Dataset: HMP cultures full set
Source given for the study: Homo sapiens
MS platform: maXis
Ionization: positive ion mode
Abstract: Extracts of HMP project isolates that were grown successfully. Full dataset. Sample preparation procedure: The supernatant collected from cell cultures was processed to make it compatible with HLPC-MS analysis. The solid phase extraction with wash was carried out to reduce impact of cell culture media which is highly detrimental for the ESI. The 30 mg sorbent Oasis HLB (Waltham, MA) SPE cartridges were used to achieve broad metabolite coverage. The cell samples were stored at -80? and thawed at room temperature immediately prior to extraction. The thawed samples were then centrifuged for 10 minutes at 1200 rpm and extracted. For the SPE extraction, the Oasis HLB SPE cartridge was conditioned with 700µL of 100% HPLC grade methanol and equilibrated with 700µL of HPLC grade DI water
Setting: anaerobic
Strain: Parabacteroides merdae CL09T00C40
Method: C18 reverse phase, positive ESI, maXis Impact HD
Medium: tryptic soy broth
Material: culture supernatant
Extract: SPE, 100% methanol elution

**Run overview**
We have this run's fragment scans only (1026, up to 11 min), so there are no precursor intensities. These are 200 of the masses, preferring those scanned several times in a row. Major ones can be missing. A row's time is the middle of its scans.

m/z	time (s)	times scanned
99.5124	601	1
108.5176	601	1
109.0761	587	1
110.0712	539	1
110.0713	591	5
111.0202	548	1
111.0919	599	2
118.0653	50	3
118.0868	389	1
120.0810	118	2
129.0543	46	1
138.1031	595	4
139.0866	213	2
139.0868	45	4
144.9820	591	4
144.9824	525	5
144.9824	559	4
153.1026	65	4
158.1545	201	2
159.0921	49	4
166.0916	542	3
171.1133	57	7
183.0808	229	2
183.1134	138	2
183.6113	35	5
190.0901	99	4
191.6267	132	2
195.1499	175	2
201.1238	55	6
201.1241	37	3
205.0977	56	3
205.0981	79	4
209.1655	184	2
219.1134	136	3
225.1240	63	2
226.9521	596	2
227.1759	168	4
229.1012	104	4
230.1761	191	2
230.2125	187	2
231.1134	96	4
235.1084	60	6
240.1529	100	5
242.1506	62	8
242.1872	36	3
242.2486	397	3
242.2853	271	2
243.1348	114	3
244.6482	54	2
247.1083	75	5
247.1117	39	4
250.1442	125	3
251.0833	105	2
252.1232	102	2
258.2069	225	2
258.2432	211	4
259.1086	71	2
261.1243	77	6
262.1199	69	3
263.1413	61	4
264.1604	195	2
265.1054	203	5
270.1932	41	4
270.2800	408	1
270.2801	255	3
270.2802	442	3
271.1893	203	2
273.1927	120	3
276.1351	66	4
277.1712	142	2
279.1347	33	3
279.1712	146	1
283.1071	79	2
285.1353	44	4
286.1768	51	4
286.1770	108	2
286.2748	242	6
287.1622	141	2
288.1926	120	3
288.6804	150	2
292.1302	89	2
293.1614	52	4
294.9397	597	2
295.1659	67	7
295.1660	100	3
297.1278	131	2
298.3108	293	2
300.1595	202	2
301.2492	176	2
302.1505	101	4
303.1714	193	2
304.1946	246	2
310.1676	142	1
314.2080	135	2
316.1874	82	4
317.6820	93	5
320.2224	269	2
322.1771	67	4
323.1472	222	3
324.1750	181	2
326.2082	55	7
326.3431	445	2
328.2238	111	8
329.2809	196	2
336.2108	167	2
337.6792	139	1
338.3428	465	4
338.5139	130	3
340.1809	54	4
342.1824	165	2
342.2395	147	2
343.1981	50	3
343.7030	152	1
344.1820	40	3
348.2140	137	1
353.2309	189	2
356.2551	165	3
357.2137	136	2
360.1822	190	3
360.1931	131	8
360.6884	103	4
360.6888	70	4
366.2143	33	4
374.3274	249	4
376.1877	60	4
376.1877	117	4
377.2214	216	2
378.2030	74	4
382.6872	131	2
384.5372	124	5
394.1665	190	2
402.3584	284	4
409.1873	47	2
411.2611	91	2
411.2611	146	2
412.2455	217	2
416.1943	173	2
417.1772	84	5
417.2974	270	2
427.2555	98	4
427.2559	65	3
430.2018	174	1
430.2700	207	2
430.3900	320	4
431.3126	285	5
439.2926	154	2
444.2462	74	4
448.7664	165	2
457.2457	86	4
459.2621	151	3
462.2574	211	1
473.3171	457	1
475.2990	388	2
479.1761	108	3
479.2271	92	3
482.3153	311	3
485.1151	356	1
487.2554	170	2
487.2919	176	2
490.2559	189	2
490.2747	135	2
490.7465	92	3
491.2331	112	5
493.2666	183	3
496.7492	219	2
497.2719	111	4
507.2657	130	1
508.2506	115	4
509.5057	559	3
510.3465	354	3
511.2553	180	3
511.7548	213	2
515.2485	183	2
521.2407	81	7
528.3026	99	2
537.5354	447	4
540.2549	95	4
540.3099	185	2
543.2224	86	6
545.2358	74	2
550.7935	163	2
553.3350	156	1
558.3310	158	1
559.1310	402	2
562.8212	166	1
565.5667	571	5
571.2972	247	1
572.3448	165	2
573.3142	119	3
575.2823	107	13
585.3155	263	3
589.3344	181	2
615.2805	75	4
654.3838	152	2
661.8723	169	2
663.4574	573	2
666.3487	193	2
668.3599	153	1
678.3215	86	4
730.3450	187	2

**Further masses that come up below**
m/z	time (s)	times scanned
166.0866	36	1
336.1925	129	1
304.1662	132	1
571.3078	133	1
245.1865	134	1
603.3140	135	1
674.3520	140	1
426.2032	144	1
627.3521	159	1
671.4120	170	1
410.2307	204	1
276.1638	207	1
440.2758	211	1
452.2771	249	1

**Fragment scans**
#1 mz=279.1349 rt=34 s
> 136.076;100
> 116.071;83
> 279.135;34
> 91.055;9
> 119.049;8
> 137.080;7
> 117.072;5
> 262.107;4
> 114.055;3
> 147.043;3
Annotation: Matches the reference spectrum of tyrosyl-proline. Formula C14H18N2O4, ion [M+H]+, structure NC(Cc1ccc(O)cc1)C(=O)N1CCCC1C(=O)O.
Annotated peaks:
279.135: precursor
262.107: C14H16NO4+ (NH3 lost)
147.043: C9H7O2+ (C5H12N2O2 lost)
136.076: C8H10NO+ tyrosine immonium
119.049: C8H7O+ (C6H12N2O3 lost)
116.071: C5H10NO2+ (*N1CCCC1C(=O)O)
114.055: C5H8NO2+ (*N1CCCC1C(=O)O)
91.055: C7H7+ benzyl/tropylium

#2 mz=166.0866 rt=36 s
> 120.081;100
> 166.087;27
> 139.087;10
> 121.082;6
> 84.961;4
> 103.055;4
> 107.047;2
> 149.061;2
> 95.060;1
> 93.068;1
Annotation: Tentatively Phenylalanine, NC(Cc1ccccc1)C(=O)O or a related isomer (C9H11NO2, [M+H]+). Estimated probability 0.51. Class: Carboxylic acids and derivatives.
Annotated peaks:
166.087: precursor
103.055: C8H7+ (CH5NO2 lost)
Chance of each structure for C9H11NO2 [M+H]+:
Phenylalanine, NC(Cc1ccccc1)C(=O)O (46%)
other (54%)

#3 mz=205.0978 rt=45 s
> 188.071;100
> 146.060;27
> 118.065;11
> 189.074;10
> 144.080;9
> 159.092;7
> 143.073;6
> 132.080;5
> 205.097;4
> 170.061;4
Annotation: [M+H]+, C11H12N2O2, c12ccccc1[nH]cc2CC(N)C(=O)O, Tryptophan [level 2] The isomer O=C(O)CNCc1c[nH]c2ccccc12 fits about as well. Belongs to Indoles and derivatives.
Annotated peaks:
205.097: precursor
188.071: C11H10NO2+ (NH3 lost)
170.061: C11H8NO+ (H2O + NH3 lost)
159.092: C10H11N2+ (CH2O2 lost)
146.060: C9H8NO+ (C2H5NO lost)
144.080: C10H10N+ (CH3NO2 lost)
132.080: C9H10N+ (C2H3NO2 lost)
118.065: C8H8N+ (C3H5NO2 lost)

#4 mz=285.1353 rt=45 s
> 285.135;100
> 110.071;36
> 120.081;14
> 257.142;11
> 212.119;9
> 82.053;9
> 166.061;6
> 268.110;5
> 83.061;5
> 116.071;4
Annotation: Tentatively CYCLO(-HIS-PHE), O=C1NC(Cc2cnc[nH]2)C(=O)NC1Cc1ccccc1 or a related isomer (C15H16N4O2, [M+H]+). Estimated probability 0.70. Class: Carboxylic acids and derivatives.
Annotated peaks:
285.135: precursor
268.110: C15H14N3O2+ (NH3 lost)
212.119: C13H14N3+ (C2H3NO2 lost)
166.061: C7H8N3O2+ (C8H9N lost)
116.071: C5H10NO2+ (C10H7N3 lost)
110.071: C5H8N3+ (C10H9NO2 lost)
83.061: C4H7N2+

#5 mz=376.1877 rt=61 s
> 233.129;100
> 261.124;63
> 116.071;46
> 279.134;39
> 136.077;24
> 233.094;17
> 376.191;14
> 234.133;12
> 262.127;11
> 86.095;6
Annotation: Likely Pro-Tyr-Pro, O=C(NC(Cc1ccc(O)cc1)C(=O)N1CCCC1C(=O)O)C1CCCN1 or a close isomer (C19H25N3O5, [M+H]+). Estimated probability 0.72.
Annotated peaks:
376.191: precursor
279.134: C14H19N2O4+ (C5H7NO lost)
261.124: C14H17N2O3+ (C5H9NO2 lost)
233.129: C13H17N2O2+ (C6H9NO3 lost)
116.071: C5H10NO2+
86.095: C5H12N+

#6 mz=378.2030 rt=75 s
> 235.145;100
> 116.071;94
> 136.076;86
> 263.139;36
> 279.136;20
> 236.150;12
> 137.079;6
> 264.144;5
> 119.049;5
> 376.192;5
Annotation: Likely Tyr-Val-Pro, CC(C)C(NC(=O)C(N)Cc1ccc(O)cc1)C(=O)N1CCCC1C(=O)O or a close isomer (C19H27N3O5, [M+H]+). Estimated probability 0.70.
Annotated peaks:
263.139: C14H19N2O3+ (C5H9NO2 lost)
235.145: C13H19N2O2+ (C6H9NO3 lost)
136.076: C8H10NO+
119.049: C8H7O+
116.071: C5H10NO2+

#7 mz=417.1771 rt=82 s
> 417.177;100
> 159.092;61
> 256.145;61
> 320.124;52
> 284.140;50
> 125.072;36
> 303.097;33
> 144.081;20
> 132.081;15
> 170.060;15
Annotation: Likely O=C(O)CC(NC(=O)C(Cc1c[nH]c2ccccc12)NC(=O)C1CCCN1)C(=O)O or a close isomer (C20H24N4O6, [M+H]+). Estimated probability 0.72.
Annotated peaks:
417.177: precursor
320.124: C15H18N3O5+ (C5H7NO lost)
303.097: C15H15N2O5+ (C5H10N2O lost)
284.140: C16H18N3O2+ (C4H7NO4 lost)
256.145: C15H18N3O+ (C5H7NO5 lost)
170.060: C11H8NO+
159.092: C10H11N2+
144.081: C10H10N+
132.081: C9H10N+
125.072: C6H9N2O+

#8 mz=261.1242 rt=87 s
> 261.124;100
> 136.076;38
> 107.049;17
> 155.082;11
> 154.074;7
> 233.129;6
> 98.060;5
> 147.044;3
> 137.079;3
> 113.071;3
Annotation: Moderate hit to cyclo(tyrosyl-prolyl), O=C1C(Cc2ccc(O)cc2)N=C(O)C2CCCN12; C14H16N2O3 as [M+H]+. The formula is firmer than the structure. (Organic acids and derivatives / Carboxylic acids and derivatives).
Annotated peaks:
261.124: precursor
233.129: C13H17N2O2+ (CO lost)
155.082: C7H11N2O2+ (C7H6O lost)
154.074: C7H10N2O2+•
147.044: C9H7O2+ (C5H10N2O lost)
136.076: C8H10NO+ (C6H7NO2 lost)
113.071: C5H9N2O+ (C9H8O2 lost)
107.049: C7H7O+ (C7H10N2O2 lost)
98.060: C5H8NO+ (C9H9NO2 lost)

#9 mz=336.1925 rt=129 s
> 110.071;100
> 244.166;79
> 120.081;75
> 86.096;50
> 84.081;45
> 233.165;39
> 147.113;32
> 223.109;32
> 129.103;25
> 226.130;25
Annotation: Tentatively Leu-Phe-Gly, CC(C)CC(N)C(=O)NC(Cc1ccccc1)C(=O)NCC(=O)O or a related isomer (C17H25N3O4, [M+H]+). Estimated probability 0.51. Class: Polypeptides. A better scan would help confirm this.
Annotated peaks:
244.166: C11H22N3O3+ (C6H4O lost)
233.165: C14H21N2O+ (C3H5NO3 lost)
226.130: C11H18N2O3+•
223.109: C11H15N2O3+ (C6H11NO lost)
147.113: C6H15N2O2+ (C11H11NO2 lost)
129.103: C6H13N2O+
110.071: C5H8N3+
86.096: C5H12N+
84.081: C5H10N+
Chance of each structure for C17H25N3O4 [M+H]+:
Leu-Phe-Gly, CC(C)CC(N)C(=O)NC(Cc1ccccc1)C(=O)NCC(=O)O (31%)
Ile-Phe-Gly, CCC(C)C(N)C(=O)NC(Cc1ccccc1)C(=O)NCC(=O)O (5%)
other (64%)

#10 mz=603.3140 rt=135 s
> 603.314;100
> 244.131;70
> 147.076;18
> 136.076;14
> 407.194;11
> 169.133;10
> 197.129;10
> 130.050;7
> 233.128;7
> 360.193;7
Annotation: Likely CC(C)C(N)C(=O)N1CCCC1C(=O)NC(Cc1ccc(O)cc1)C(=O)N1CCCC1C(=O)NC(CCC(N)=O)C(=O)O or a close isomer (C29H42N6O8, [M+H]+). Estimated probability 0.77. Class: Polypeptides.
Annotated peaks:
603.314: precursor
360.193: C19H26N3O4+
233.128: C13H17N2O2+
197.129: C10H17N2O2+
169.133: C9H17N2O+
147.076: C5H11N2O3+
136.076: C8H10NO+
130.050: C5H8NO3+

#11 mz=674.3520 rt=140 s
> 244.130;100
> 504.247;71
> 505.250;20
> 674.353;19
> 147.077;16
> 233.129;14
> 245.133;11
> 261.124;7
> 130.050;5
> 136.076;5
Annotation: Tentatively CC(N)C(=O)NC(C(=O)N1CCCC1C(=O)NC(Cc1ccc(O)cc1)C(=O)N1CCCC1C(=O)NC(CCC(N)=O)C(=O)O)C(C)C or a related isomer (C32H47N7O9, [M+H]+). Estimated probability 0.51.
Annotated peaks:
674.353: precursor
261.124: C14H17N2O3+
233.129: C13H17N2O2+
147.077: C5H11N2O3+
136.076: C8H10NO+
130.050: C5H8NO3+

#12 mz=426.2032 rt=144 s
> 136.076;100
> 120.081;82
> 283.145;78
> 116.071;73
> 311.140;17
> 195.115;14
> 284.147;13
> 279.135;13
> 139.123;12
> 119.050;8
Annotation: Likely Phe-Tyr-Pro, NC(Cc1ccccc1)C(=O)NC(Cc1ccc(O)cc1)C(=O)N1CCCC1C(=O)O or a close isomer (C23H27N3O5, [M+H]+). Estimated probability 0.73. Class: Carboxylic acids and derivatives.
Annotated peaks:
311.140: C18H19N2O3+ (C5H9NO2 lost)
283.145: C17H19N2O2+ (C6H9NO3 lost)
279.135: C14H19N2O4+ (C9H9NO lost)
139.123: C8H15N2+
136.076: C8H10NO+
119.050: C8H7O+
116.071: C5H10NO2+

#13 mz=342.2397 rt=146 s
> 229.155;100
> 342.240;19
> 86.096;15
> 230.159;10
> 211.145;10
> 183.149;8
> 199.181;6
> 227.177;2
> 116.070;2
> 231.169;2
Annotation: Neutral formula C17H31N3O4 ([M+H]+); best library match diprotin A, SMILES CCC(C)C(N)C(=O)N1CCCC1C(=O)NC(C(=O)O)C(C)CC. A positional isomer or stereoisomer could give the same spectrum.
Annotated peaks:
342.240: precursor
229.155: C11H21N2O3+ (C6H11NO lost)
211.145: C11H19N2O2+ (C6H13NO2 lost)
183.149: C10H19N2O+ (C7H13NO3 lost)
86.096: C5H12N+

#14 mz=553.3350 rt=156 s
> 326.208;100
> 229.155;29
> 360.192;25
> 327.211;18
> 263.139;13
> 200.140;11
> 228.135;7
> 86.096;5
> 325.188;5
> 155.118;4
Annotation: Tentatively CCC(C)C(NC(=O)C(N)CC(N)=O)C(=O)N1CCCC1C(=O)N1CCCC1C(=O)NC(CC(C)C)C(=O)O or a related isomer (C26H44N6O7, [M+H]+). Estimated probability 0.52.
Annotated peaks:
360.192: C19H26N3O4+ (C7H19N3O3 lost)
326.208: C16H28N3O4+
325.188: C15H25N4O4+
263.139: C14H19N2O3+
229.155: C11H21N2O3+
228.135: C10H18N3O3+
200.140: C9H18N3O2+
155.118: C8H15N2O+
86.096: C5H12N+
Chance of each structure for C26H44N6O7 [M+H]+:
CCC(C)C(NC(=O)C(N)CC(N)=O)C(=O)N1CCCC1C(=O)N1CCCC1C(=O)NC(CC(C)C)C(=O)O (36%)
CCC(C)C(NC(=O)C1CCCN1C(=O)C1CCCN1C(=O)C(NC(=O)C(N)CC(N)=O)C(C)CC)C(=O)O (in silico) (5%)
CC(C)CC(NC(=O)C1CCCN1C(=O)C1CCCN1C(=O)C(NC(=O)C(N)CCC(N)=O)C(C)C)C(=O)O (in silico) (3%)
other (56%)

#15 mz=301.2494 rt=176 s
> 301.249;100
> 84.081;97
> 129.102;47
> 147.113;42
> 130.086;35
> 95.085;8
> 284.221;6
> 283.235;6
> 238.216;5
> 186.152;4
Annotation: [M+H]+ of C16H32N2O3; best candidate, uncertain: Lys-C10:0, CCCCCCCCCC(=O)NC(CCCCN)C(=O)O. Estimated probability 0.65. Class: Carboxylic acids and derivatives.
Annotated peaks:
301.249: precursor
284.221: C16H30NO3+ (NH3 lost)
238.216: C15H28NO+ (CH5NO2 lost)
147.113: C6H15N2O2+ (C10H18O lost)
130.086: C6H12NO2+ (C10H21NO lost)
129.102: C6H13N2O+ (C10H20O2 lost)
95.085: C7H11+
84.081: C5H10N+
Chance of each structure for C16H32N2O3 [M+H]+:
Lys-C10:0, CCCCCCCCCC(=O)NC(CCCCN)C(=O)O (65%)
other (35%)

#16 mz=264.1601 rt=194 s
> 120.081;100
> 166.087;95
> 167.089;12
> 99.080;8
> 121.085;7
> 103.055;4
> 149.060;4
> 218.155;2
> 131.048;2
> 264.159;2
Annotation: Putatively Phe-C6:0 (C15H21NO3, [M+H]+): CCCCCC(=O)NC(Cc1ccccc1)C(=O)O.
Annotated peaks:
264.159: precursor
218.155: C14H20NO+ (CH2O2 lost)
166.087: C9H12NO2+ (*NC(Cc1ccccc1)C(=O)O)
149.060: C9H9O2+ (*C(Cc1ccccc1)C(=O)O)
103.055: C8H7+ (C7H15NO3 lost)
99.080: C6H11O+ (*C(=O)CCCCC)

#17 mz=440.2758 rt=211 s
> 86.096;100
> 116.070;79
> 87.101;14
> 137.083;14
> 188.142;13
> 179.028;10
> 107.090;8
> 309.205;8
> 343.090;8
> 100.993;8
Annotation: A weak lead: LPC 12:0, C20H42NO7P, [M+H]+. A better scan would help confirm this. Estimated probability 0.61.
Annotated peaks:
309.205: C18H29O4+
137.083: C8H11NO+•
116.070: C5H10NO2+
86.096: C5H12N+

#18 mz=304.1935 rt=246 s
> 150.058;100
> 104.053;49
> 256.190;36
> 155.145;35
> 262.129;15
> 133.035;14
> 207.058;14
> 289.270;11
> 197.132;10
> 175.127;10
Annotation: Tentatively 2-(decanoylamino)-4-methylsulfanylbutanoic acid, CCCCCCCCCC(=O)NC(CCSC)C(=O)O or a related isomer (C15H29NO3S, [M+H]+). Estimated probability 0.62. Class: Carboxylic acids and derivatives.
Annotated peaks:
256.190: C14H26NO3+ (CH4S lost)
150.058: C5H12NO2S+ (C10H18O lost)
104.053: C4H10NS+
Chance of each structure for C15H29NO3S [M+H]+:
2-(decanoylamino)-4-methylsulfanylbutanoic acid, CCCCCCCCCC(=O)NC(CCSC)C(=O)O (31%)
other (69%)

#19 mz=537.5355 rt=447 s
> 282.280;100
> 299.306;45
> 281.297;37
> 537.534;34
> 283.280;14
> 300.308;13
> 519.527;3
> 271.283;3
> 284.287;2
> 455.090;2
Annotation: Tentatively N-[2-(hexadecanoylamino)ethyl]hexadecanamide, CCCCCCCCCCCCCCCC(=O)NCCNC(=O)CCCCCCCCCCCCCCC or a related isomer (C34H68N2O2, [M+H]+). Estimated probability 0.67. Class: Fatty Acyls.
Annotated peaks:
537.534: precursor
299.306: C18H39N2O+
282.280: C18H36NO+
281.297: C18H37N2+

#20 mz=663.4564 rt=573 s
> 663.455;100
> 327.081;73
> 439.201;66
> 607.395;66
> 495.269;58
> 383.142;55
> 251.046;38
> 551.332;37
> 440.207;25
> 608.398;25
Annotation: [M+H]+ of C42H63O4P. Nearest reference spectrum Tris(2,4-di-tert-butylphenyl)phosphate, CC(C)(C)c1ccc(OP(=O)(Oc2ccc(C(C)(C)C)cc2C(C)(C)C)Oc2ccc(C(C)(C)C)cc2C(C)(C)C)c(C(C)(C)C)c1; the fit is partial, so an isomer is as likely. (Organic acids and derivatives > Organic phosphoric acids and derivatives).
Annotated peaks:
663.455: precursor
607.395: C38H56O4P+ (C4H8 lost)
551.332: C34H48O4P+ (C8H16 lost)
495.269: C30H40O4P+ (C12H24 lost)
439.201: C26H32O4P+
383.142: C22H24O4P+

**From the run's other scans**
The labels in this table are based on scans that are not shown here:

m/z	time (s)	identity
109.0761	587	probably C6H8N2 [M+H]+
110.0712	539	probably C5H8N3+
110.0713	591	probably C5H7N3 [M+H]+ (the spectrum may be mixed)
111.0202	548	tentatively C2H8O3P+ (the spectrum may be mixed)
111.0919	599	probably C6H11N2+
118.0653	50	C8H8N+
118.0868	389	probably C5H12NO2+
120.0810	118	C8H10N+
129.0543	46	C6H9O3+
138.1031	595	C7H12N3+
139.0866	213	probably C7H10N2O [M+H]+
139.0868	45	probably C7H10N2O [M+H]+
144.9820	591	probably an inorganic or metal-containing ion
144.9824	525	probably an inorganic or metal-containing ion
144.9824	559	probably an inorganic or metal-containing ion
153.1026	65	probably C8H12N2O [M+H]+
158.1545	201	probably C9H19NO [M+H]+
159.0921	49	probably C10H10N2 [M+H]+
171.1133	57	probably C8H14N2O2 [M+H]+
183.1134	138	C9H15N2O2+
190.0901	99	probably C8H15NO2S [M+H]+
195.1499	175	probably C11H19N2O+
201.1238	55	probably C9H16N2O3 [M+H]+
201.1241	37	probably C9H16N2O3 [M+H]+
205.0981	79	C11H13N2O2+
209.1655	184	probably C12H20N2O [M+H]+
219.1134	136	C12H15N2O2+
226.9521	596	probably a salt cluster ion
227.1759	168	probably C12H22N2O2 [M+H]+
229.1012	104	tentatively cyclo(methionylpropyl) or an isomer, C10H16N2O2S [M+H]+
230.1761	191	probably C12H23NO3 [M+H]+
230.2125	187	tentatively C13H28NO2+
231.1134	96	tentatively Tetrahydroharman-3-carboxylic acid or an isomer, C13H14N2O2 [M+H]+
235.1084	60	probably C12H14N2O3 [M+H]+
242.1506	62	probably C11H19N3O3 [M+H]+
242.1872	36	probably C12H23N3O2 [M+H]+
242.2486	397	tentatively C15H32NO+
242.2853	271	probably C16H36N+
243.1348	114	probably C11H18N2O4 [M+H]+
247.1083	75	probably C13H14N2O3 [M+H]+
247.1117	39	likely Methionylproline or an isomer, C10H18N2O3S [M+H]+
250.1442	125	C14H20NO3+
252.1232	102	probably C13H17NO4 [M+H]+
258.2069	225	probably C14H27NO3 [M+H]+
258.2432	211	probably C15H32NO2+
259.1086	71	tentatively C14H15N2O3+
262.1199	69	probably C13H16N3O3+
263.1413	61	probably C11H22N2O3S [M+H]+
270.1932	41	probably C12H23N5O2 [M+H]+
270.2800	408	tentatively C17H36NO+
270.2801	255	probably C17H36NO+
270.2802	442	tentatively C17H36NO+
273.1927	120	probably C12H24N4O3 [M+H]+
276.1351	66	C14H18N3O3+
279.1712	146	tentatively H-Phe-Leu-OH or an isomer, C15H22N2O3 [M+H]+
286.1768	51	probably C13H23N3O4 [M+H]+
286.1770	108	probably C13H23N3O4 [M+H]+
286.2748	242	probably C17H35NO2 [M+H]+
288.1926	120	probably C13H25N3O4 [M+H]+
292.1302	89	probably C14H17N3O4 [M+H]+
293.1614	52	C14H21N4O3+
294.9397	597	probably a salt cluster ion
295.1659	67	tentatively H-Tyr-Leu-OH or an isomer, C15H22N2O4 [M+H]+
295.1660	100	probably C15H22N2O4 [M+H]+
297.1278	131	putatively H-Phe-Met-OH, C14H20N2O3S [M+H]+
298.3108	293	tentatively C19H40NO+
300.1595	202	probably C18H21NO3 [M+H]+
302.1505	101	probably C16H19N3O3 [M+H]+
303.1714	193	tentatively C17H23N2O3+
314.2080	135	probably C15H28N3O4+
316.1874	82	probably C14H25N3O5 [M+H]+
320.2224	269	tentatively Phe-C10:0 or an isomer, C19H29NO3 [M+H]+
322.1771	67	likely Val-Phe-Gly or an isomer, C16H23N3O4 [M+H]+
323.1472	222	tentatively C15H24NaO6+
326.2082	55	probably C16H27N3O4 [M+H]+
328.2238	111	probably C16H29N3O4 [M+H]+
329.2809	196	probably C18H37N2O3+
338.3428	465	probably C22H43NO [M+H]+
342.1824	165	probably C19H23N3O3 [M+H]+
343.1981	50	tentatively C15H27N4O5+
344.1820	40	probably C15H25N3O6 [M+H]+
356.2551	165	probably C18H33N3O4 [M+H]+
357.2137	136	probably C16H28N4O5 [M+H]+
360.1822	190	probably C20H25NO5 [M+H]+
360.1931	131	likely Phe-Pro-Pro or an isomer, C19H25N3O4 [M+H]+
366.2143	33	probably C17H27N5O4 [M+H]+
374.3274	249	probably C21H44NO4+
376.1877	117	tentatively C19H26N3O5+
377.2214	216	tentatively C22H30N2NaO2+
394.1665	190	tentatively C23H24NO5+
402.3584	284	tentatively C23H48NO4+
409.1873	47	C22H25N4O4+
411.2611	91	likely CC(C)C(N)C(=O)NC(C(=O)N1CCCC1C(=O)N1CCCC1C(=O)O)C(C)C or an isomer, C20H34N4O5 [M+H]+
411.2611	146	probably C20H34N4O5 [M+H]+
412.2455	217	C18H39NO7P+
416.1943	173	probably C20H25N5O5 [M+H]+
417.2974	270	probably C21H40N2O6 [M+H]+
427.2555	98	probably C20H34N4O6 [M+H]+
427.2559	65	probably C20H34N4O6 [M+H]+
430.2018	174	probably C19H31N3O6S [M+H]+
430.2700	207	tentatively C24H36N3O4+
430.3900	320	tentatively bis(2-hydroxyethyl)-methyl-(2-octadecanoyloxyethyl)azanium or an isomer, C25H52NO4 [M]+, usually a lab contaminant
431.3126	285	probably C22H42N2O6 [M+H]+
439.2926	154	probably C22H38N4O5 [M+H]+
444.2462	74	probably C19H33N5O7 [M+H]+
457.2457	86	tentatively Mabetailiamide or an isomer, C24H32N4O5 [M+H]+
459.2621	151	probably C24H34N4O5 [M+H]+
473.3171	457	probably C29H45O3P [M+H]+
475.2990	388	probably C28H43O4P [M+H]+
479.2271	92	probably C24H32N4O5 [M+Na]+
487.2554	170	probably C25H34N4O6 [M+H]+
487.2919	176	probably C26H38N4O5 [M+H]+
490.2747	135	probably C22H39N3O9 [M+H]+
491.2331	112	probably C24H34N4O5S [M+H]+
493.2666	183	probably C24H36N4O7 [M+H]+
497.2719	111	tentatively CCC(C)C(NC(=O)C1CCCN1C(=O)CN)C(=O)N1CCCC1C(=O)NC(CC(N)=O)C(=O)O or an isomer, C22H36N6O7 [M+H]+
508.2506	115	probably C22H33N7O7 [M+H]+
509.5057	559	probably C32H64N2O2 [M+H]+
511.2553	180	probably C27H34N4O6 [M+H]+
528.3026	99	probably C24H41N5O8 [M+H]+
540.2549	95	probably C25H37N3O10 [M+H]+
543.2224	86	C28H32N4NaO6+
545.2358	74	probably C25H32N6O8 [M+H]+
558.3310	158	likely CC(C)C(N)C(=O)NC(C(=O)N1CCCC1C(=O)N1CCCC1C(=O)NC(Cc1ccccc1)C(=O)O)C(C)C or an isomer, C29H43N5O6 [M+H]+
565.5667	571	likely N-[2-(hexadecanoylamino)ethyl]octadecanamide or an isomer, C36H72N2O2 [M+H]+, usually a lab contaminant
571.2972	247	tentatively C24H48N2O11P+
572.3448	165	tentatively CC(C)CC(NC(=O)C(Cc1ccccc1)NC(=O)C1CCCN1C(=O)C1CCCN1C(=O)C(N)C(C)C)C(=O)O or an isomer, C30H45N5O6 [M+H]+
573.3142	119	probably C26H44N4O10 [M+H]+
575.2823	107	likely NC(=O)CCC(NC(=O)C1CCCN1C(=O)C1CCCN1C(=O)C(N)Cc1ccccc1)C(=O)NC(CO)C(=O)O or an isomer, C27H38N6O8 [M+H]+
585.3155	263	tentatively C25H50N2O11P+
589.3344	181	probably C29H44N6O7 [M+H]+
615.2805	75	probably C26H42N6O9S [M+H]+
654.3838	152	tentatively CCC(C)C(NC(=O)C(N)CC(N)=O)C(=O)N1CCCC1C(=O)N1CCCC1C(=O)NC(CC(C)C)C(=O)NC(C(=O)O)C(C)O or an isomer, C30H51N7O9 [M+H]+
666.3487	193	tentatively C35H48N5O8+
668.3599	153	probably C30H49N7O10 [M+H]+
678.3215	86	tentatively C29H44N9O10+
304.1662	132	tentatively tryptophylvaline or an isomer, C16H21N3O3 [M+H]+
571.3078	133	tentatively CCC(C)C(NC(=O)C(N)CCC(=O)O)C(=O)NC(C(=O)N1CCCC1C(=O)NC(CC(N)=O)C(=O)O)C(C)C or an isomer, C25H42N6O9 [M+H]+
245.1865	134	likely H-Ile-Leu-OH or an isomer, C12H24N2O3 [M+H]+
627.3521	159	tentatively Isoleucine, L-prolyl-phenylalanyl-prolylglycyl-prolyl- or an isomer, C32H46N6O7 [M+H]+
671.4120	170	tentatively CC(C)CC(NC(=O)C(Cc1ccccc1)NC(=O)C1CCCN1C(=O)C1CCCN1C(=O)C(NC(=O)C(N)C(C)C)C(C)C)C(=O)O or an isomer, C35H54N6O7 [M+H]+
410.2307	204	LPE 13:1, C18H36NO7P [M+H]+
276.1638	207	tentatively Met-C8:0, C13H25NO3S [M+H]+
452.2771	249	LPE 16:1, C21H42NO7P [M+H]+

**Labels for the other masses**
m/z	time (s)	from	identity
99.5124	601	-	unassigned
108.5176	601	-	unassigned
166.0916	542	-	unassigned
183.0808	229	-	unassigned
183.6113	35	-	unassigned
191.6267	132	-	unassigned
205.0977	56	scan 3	putatively Tryptophan or an isomer, C11H12N2O2 [M+H]+
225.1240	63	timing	probably [M+H-NH3]+ of the molecule that gives 242.1506 (C11H19N3O3)
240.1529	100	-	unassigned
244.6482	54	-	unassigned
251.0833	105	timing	probably [M+Na]+ of the molecule that gives 229.1012 (tentatively cyclo(methionylpropyl) or an isomer)
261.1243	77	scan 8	tentatively cyclo(tyrosyl-prolyl) or an isomer, C14H16N2O3 [M+H]+
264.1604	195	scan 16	putatively Phe-C6:0, C15H21NO3 [M+H]+
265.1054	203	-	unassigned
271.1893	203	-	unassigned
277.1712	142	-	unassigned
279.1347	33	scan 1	putatively tyrosyl-proline, C14H18N2O4 [M+H]+
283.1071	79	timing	probably [M+Na]+ of the molecule that gives 261.1243 (tentatively cyclo(tyrosyl-prolyl) or an isomer)
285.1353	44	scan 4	tentatively CYCLO(-HIS-PHE) or an isomer, C15H16N4O2 [M+H]+
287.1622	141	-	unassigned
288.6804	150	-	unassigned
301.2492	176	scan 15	tentatively Lys-C10:0, C16H32N2O3 [M+H]+
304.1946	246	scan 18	tentatively 2-(decanoylamino)-4-methylsulfanylbutanoic acid or an isomer, C15H29NO3S [M+H]+
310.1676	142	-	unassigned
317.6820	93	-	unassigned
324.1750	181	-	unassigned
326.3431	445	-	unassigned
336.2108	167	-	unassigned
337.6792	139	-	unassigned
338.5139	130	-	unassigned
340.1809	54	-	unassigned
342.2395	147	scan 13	putatively diprotin A or an isomer, C17H31N3O4 [M+H]+
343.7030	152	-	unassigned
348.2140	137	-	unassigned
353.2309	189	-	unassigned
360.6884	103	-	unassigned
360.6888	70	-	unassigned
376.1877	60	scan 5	likely Pro-Tyr-Pro or an isomer, C19H25N3O5 [M+H]+
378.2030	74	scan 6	likely Tyr-Val-Pro or an isomer, C19H27N3O5 [M+H]+
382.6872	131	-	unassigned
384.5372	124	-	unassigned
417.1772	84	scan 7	likely O=C(O)CC(NC(=O)C(Cc1c[nH]c2ccccc12)NC(=O)C1CCCN1)C(=O)O or an isomer, C20H24N4O6 [M+H]+
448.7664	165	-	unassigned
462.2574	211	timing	probably [M+Na]+ of the molecule that gives 440.2758 (tentatively LPC 12:0), often an added standard
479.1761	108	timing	probably [2M+Na]+ of the molecule that gives 229.1012 (tentatively cyclo(methionylpropyl) or an isomer)
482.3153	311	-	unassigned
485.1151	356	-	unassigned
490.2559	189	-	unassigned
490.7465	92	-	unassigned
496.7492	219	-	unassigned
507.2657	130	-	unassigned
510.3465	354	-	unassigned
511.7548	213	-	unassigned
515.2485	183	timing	probably [M+Na]+ of the molecule that gives 493.2666 (C24H36N4O7)
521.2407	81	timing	probably [2M+H]+ of the molecule that gives 261.1243 (tentatively cyclo(tyrosyl-prolyl) or an isomer)
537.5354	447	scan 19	tentatively N-[2-(hexadecanoylamino)ethyl]hexadecanamide or an isomer, C34H68N2O2 [M+H]+, usually a lab contaminant
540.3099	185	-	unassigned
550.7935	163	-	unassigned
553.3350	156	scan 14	tentatively CCC(C)C(NC(=O)C(N)CC(N)=O)C(=O)N1CCCC1C(=O)N1CCCC1C(=O)NC(CC(C)C)C(=O)O or an isomer, C26H44N6O7 [M+H]+
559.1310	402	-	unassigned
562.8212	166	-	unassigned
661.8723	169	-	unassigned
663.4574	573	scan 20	tentatively Tris(2,4-di-tert-butylphenyl)phosphate or an isomer, C42H63O4P [M+H]+, usually a lab contaminant
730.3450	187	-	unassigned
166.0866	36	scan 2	tentatively Phenylalanine or an isomer, C9H11NO2 [M+H]+
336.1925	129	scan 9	tentatively Leu-Phe-Gly or an isomer, C17H25N3O4 [M+H]+
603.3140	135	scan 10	likely CC(C)C(N)C(=O)N1CCCC1C(=O)NC(Cc1ccc(O)cc1)C(=O)N1CCCC1C(=O)NC(CCC(N)=O)C(=O)O or an isomer, C29H42N6O8 [M+H]+
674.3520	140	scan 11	tentatively CC(N)C(=O)NC(C(=O)N1CCCC1C(=O)NC(Cc1ccc(O)cc1)C(=O)N1CCCC1C(=O)NC(CCC(N)=O)C(=O)O)C(C)C or an isomer, C32H47N7O9 [M+H]+
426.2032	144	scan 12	likely Phe-Tyr-Pro or an isomer, C23H27N3O5 [M+H]+
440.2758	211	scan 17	tentatively LPC 12:0, C20H42NO7P [M+H]+, often an added standard

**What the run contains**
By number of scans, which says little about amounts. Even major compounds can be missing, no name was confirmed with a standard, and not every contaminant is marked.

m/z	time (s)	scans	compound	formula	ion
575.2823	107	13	likely NC(=O)CCC(NC(=O)C1CCCN1C(=O)C1CCCN1C(=O)C(N)Cc1ccccc1)C(=O)NC(CO)C(=O)O or an isomer	C27H38N6O8	[M+H]+
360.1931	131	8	likely Phe-Pro-Pro or an isomer	C19H25N3O4	[M+H]+
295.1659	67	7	tentatively H-Tyr-Leu-OH or an isomer	C15H22N2O4	[M+H]+
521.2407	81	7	tentatively cyclo(tyrosyl-prolyl) or an isomer	C14H16N2O3	probably [2M+H]+
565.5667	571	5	likely N-[2-(hexadecanoylamino)ethyl]octadecanamide or an isomer, usually a lab contaminant	C36H72N2O2	[M+H]+
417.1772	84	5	likely O=C(O)CC(NC(=O)C(Cc1c[nH]c2ccccc12)NC(=O)C1CCCN1)C(=O)O or an isomer	C20H24N4O6	[M+H]+
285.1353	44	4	tentatively CYCLO(-HIS-PHE) or an isomer	C15H16N4O2	[M+H]+
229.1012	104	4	tentatively cyclo(methionylpropyl) or an isomer	C10H16N2O2S	[M+H]+
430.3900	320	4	tentatively bis(2-hydroxyethyl)-methyl-(2-octadecanoyloxyethyl)azanium or an isomer, usually a lab contaminant	C25H52NO4	[M]+
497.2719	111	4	tentatively CCC(C)C(NC(=O)C1CCCN1C(=O)CN)C(=O)N1CCCC1C(=O)NC(CC(N)=O)C(=O)O or an isomer	C22H36N6O7	[M+H]+
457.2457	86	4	tentatively Mabetailiamide or an isomer	C24H32N4O5	[M+H]+
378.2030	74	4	likely Tyr-Val-Pro or an isomer	C19H27N3O5	[M+H]+
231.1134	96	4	tentatively Tetrahydroharman-3-carboxylic acid or an isomer	C13H14N2O2	[M+H]+
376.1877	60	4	likely Pro-Tyr-Pro or an isomer	C19H25N3O5	[M+H]+
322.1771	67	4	likely Val-Phe-Gly or an isomer	C16H23N3O4	[M+H]+
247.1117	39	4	likely Methionylproline or an isomer	C10H18N2O3S	[M+H]+
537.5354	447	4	tentatively N-[2-(hexadecanoylamino)ethyl]hexadecanamide or an isomer, usually a lab contaminant	C34H68N2O2	[M+H]+
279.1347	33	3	putatively tyrosyl-proline	C14H18N2O4	[M+H]+
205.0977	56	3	putatively Tryptophan or an isomer	C11H12N2O2	[M+H]+
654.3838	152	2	tentatively CCC(C)C(NC(=O)C(N)CC(N)=O)C(=O)N1CCCC1C(=O)N1CCCC1C(=O)NC(CC(C)C)C(=O)NC(C(=O)O)C(C)O or an isomer	C30H51N7O9	[M+H]+
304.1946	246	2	tentatively 2-(decanoylamino)-4-methylsulfanylbutanoic acid or an isomer	C15H29NO3S	[M+H]+
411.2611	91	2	likely CC(C)C(N)C(=O)NC(C(=O)N1CCCC1C(=O)N1CCCC1C(=O)O)C(C)C or an isomer	C20H34N4O5	[M+H]+
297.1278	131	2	putatively H-Phe-Met-OH	C14H20N2O3S	[M+H]+
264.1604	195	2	putatively Phe-C6:0	C15H21NO3	[M+H]+
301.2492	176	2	tentatively Lys-C10:0	C16H32N2O3	[M+H]+
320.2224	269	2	tentatively Phe-C10:0 or an isomer	C19H29NO3	[M+H]+
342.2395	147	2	putatively diprotin A or an isomer	C17H31N3O4	[M+H]+
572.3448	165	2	tentatively CC(C)CC(NC(=O)C(Cc1ccccc1)NC(=O)C1CCCN1C(=O)C1CCCN1C(=O)C(N)C(C)C)C(=O)O or an isomer	C30H45N5O6	[M+H]+
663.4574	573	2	tentatively Tris(2,4-di-tert-butylphenyl)phosphate or an isomer, usually a lab contaminant	C42H63O4P	[M+H]+
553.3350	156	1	tentatively CCC(C)C(NC(=O)C(N)CC(N)=O)C(=O)N1CCCC1C(=O)N1CCCC1C(=O)NC(CC(C)C)C(=O)O or an isomer	C26H44N6O7	[M+H]+
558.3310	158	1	likely CC(C)C(N)C(=O)NC(C(=O)N1CCCC1C(=O)N1CCCC1C(=O)NC(Cc1ccccc1)C(=O)O)C(C)C or an isomer	C29H43N5O6	[M+H]+
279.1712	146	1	tentatively H-Phe-Leu-OH or an isomer	C15H22N2O3	[M+H]+
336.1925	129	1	tentatively Leu-Phe-Gly or an isomer	C17H25N3O4	[M+H]+
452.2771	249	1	LPE 16:1	C21H42NO7P	[M+H]+
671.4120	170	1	tentatively CC(C)CC(NC(=O)C(Cc1ccccc1)NC(=O)C1CCCN1C(=O)C1CCCN1C(=O)C(NC(=O)C(N)C(C)C)C(C)C)C(=O)O or an isomer	C35H54N6O7	[M+H]+
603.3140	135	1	likely CC(C)C(N)C(=O)N1CCCC1C(=O)NC(Cc1ccc(O)cc1)C(=O)N1CCCC1C(=O)NC(CCC(N)=O)C(=O)O or an isomer	C29H42N6O8	[M+H]+
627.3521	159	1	tentatively Isoleucine, L-prolyl-phenylalanyl-prolylglycyl-prolyl- or an isomer	C32H46N6O7	[M+H]+
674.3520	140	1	tentatively CC(N)C(=O)NC(C(=O)N1CCCC1C(=O)NC(Cc1ccc(O)cc1)C(=O)N1CCCC1C(=O)NC(CCC(N)=O)C(=O)O)C(C)C or an isomer	C32H47N7O9	[M+H]+
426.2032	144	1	likely Phe-Tyr-Pro or an isomer	C23H27N3O5	[M+H]+
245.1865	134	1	likely H-Ile-Leu-OH or an isomer	C12H24N2O3	[M+H]+
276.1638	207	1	tentatively Met-C8:0	C13H25NO3S	[M+H]+
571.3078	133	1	tentatively CCC(C)C(NC(=O)C(N)CCC(=O)O)C(=O)NC(C(=O)N1CCCC1C(=O)NC(CC(N)=O)C(=O)O)C(C)C or an isomer	C25H42N6O9	[M+H]+
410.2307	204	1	LPE 13:1	C18H36NO7P	[M+H]+
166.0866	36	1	tentatively Phenylalanine or an isomer	C9H11NO2	[M+H]+
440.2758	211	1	tentatively LPC 12:0, often an added standard	C20H42NO7P	[M+H]+
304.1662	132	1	tentatively tryptophylvaline or an isomer	C16H21N3O3	[M+H]+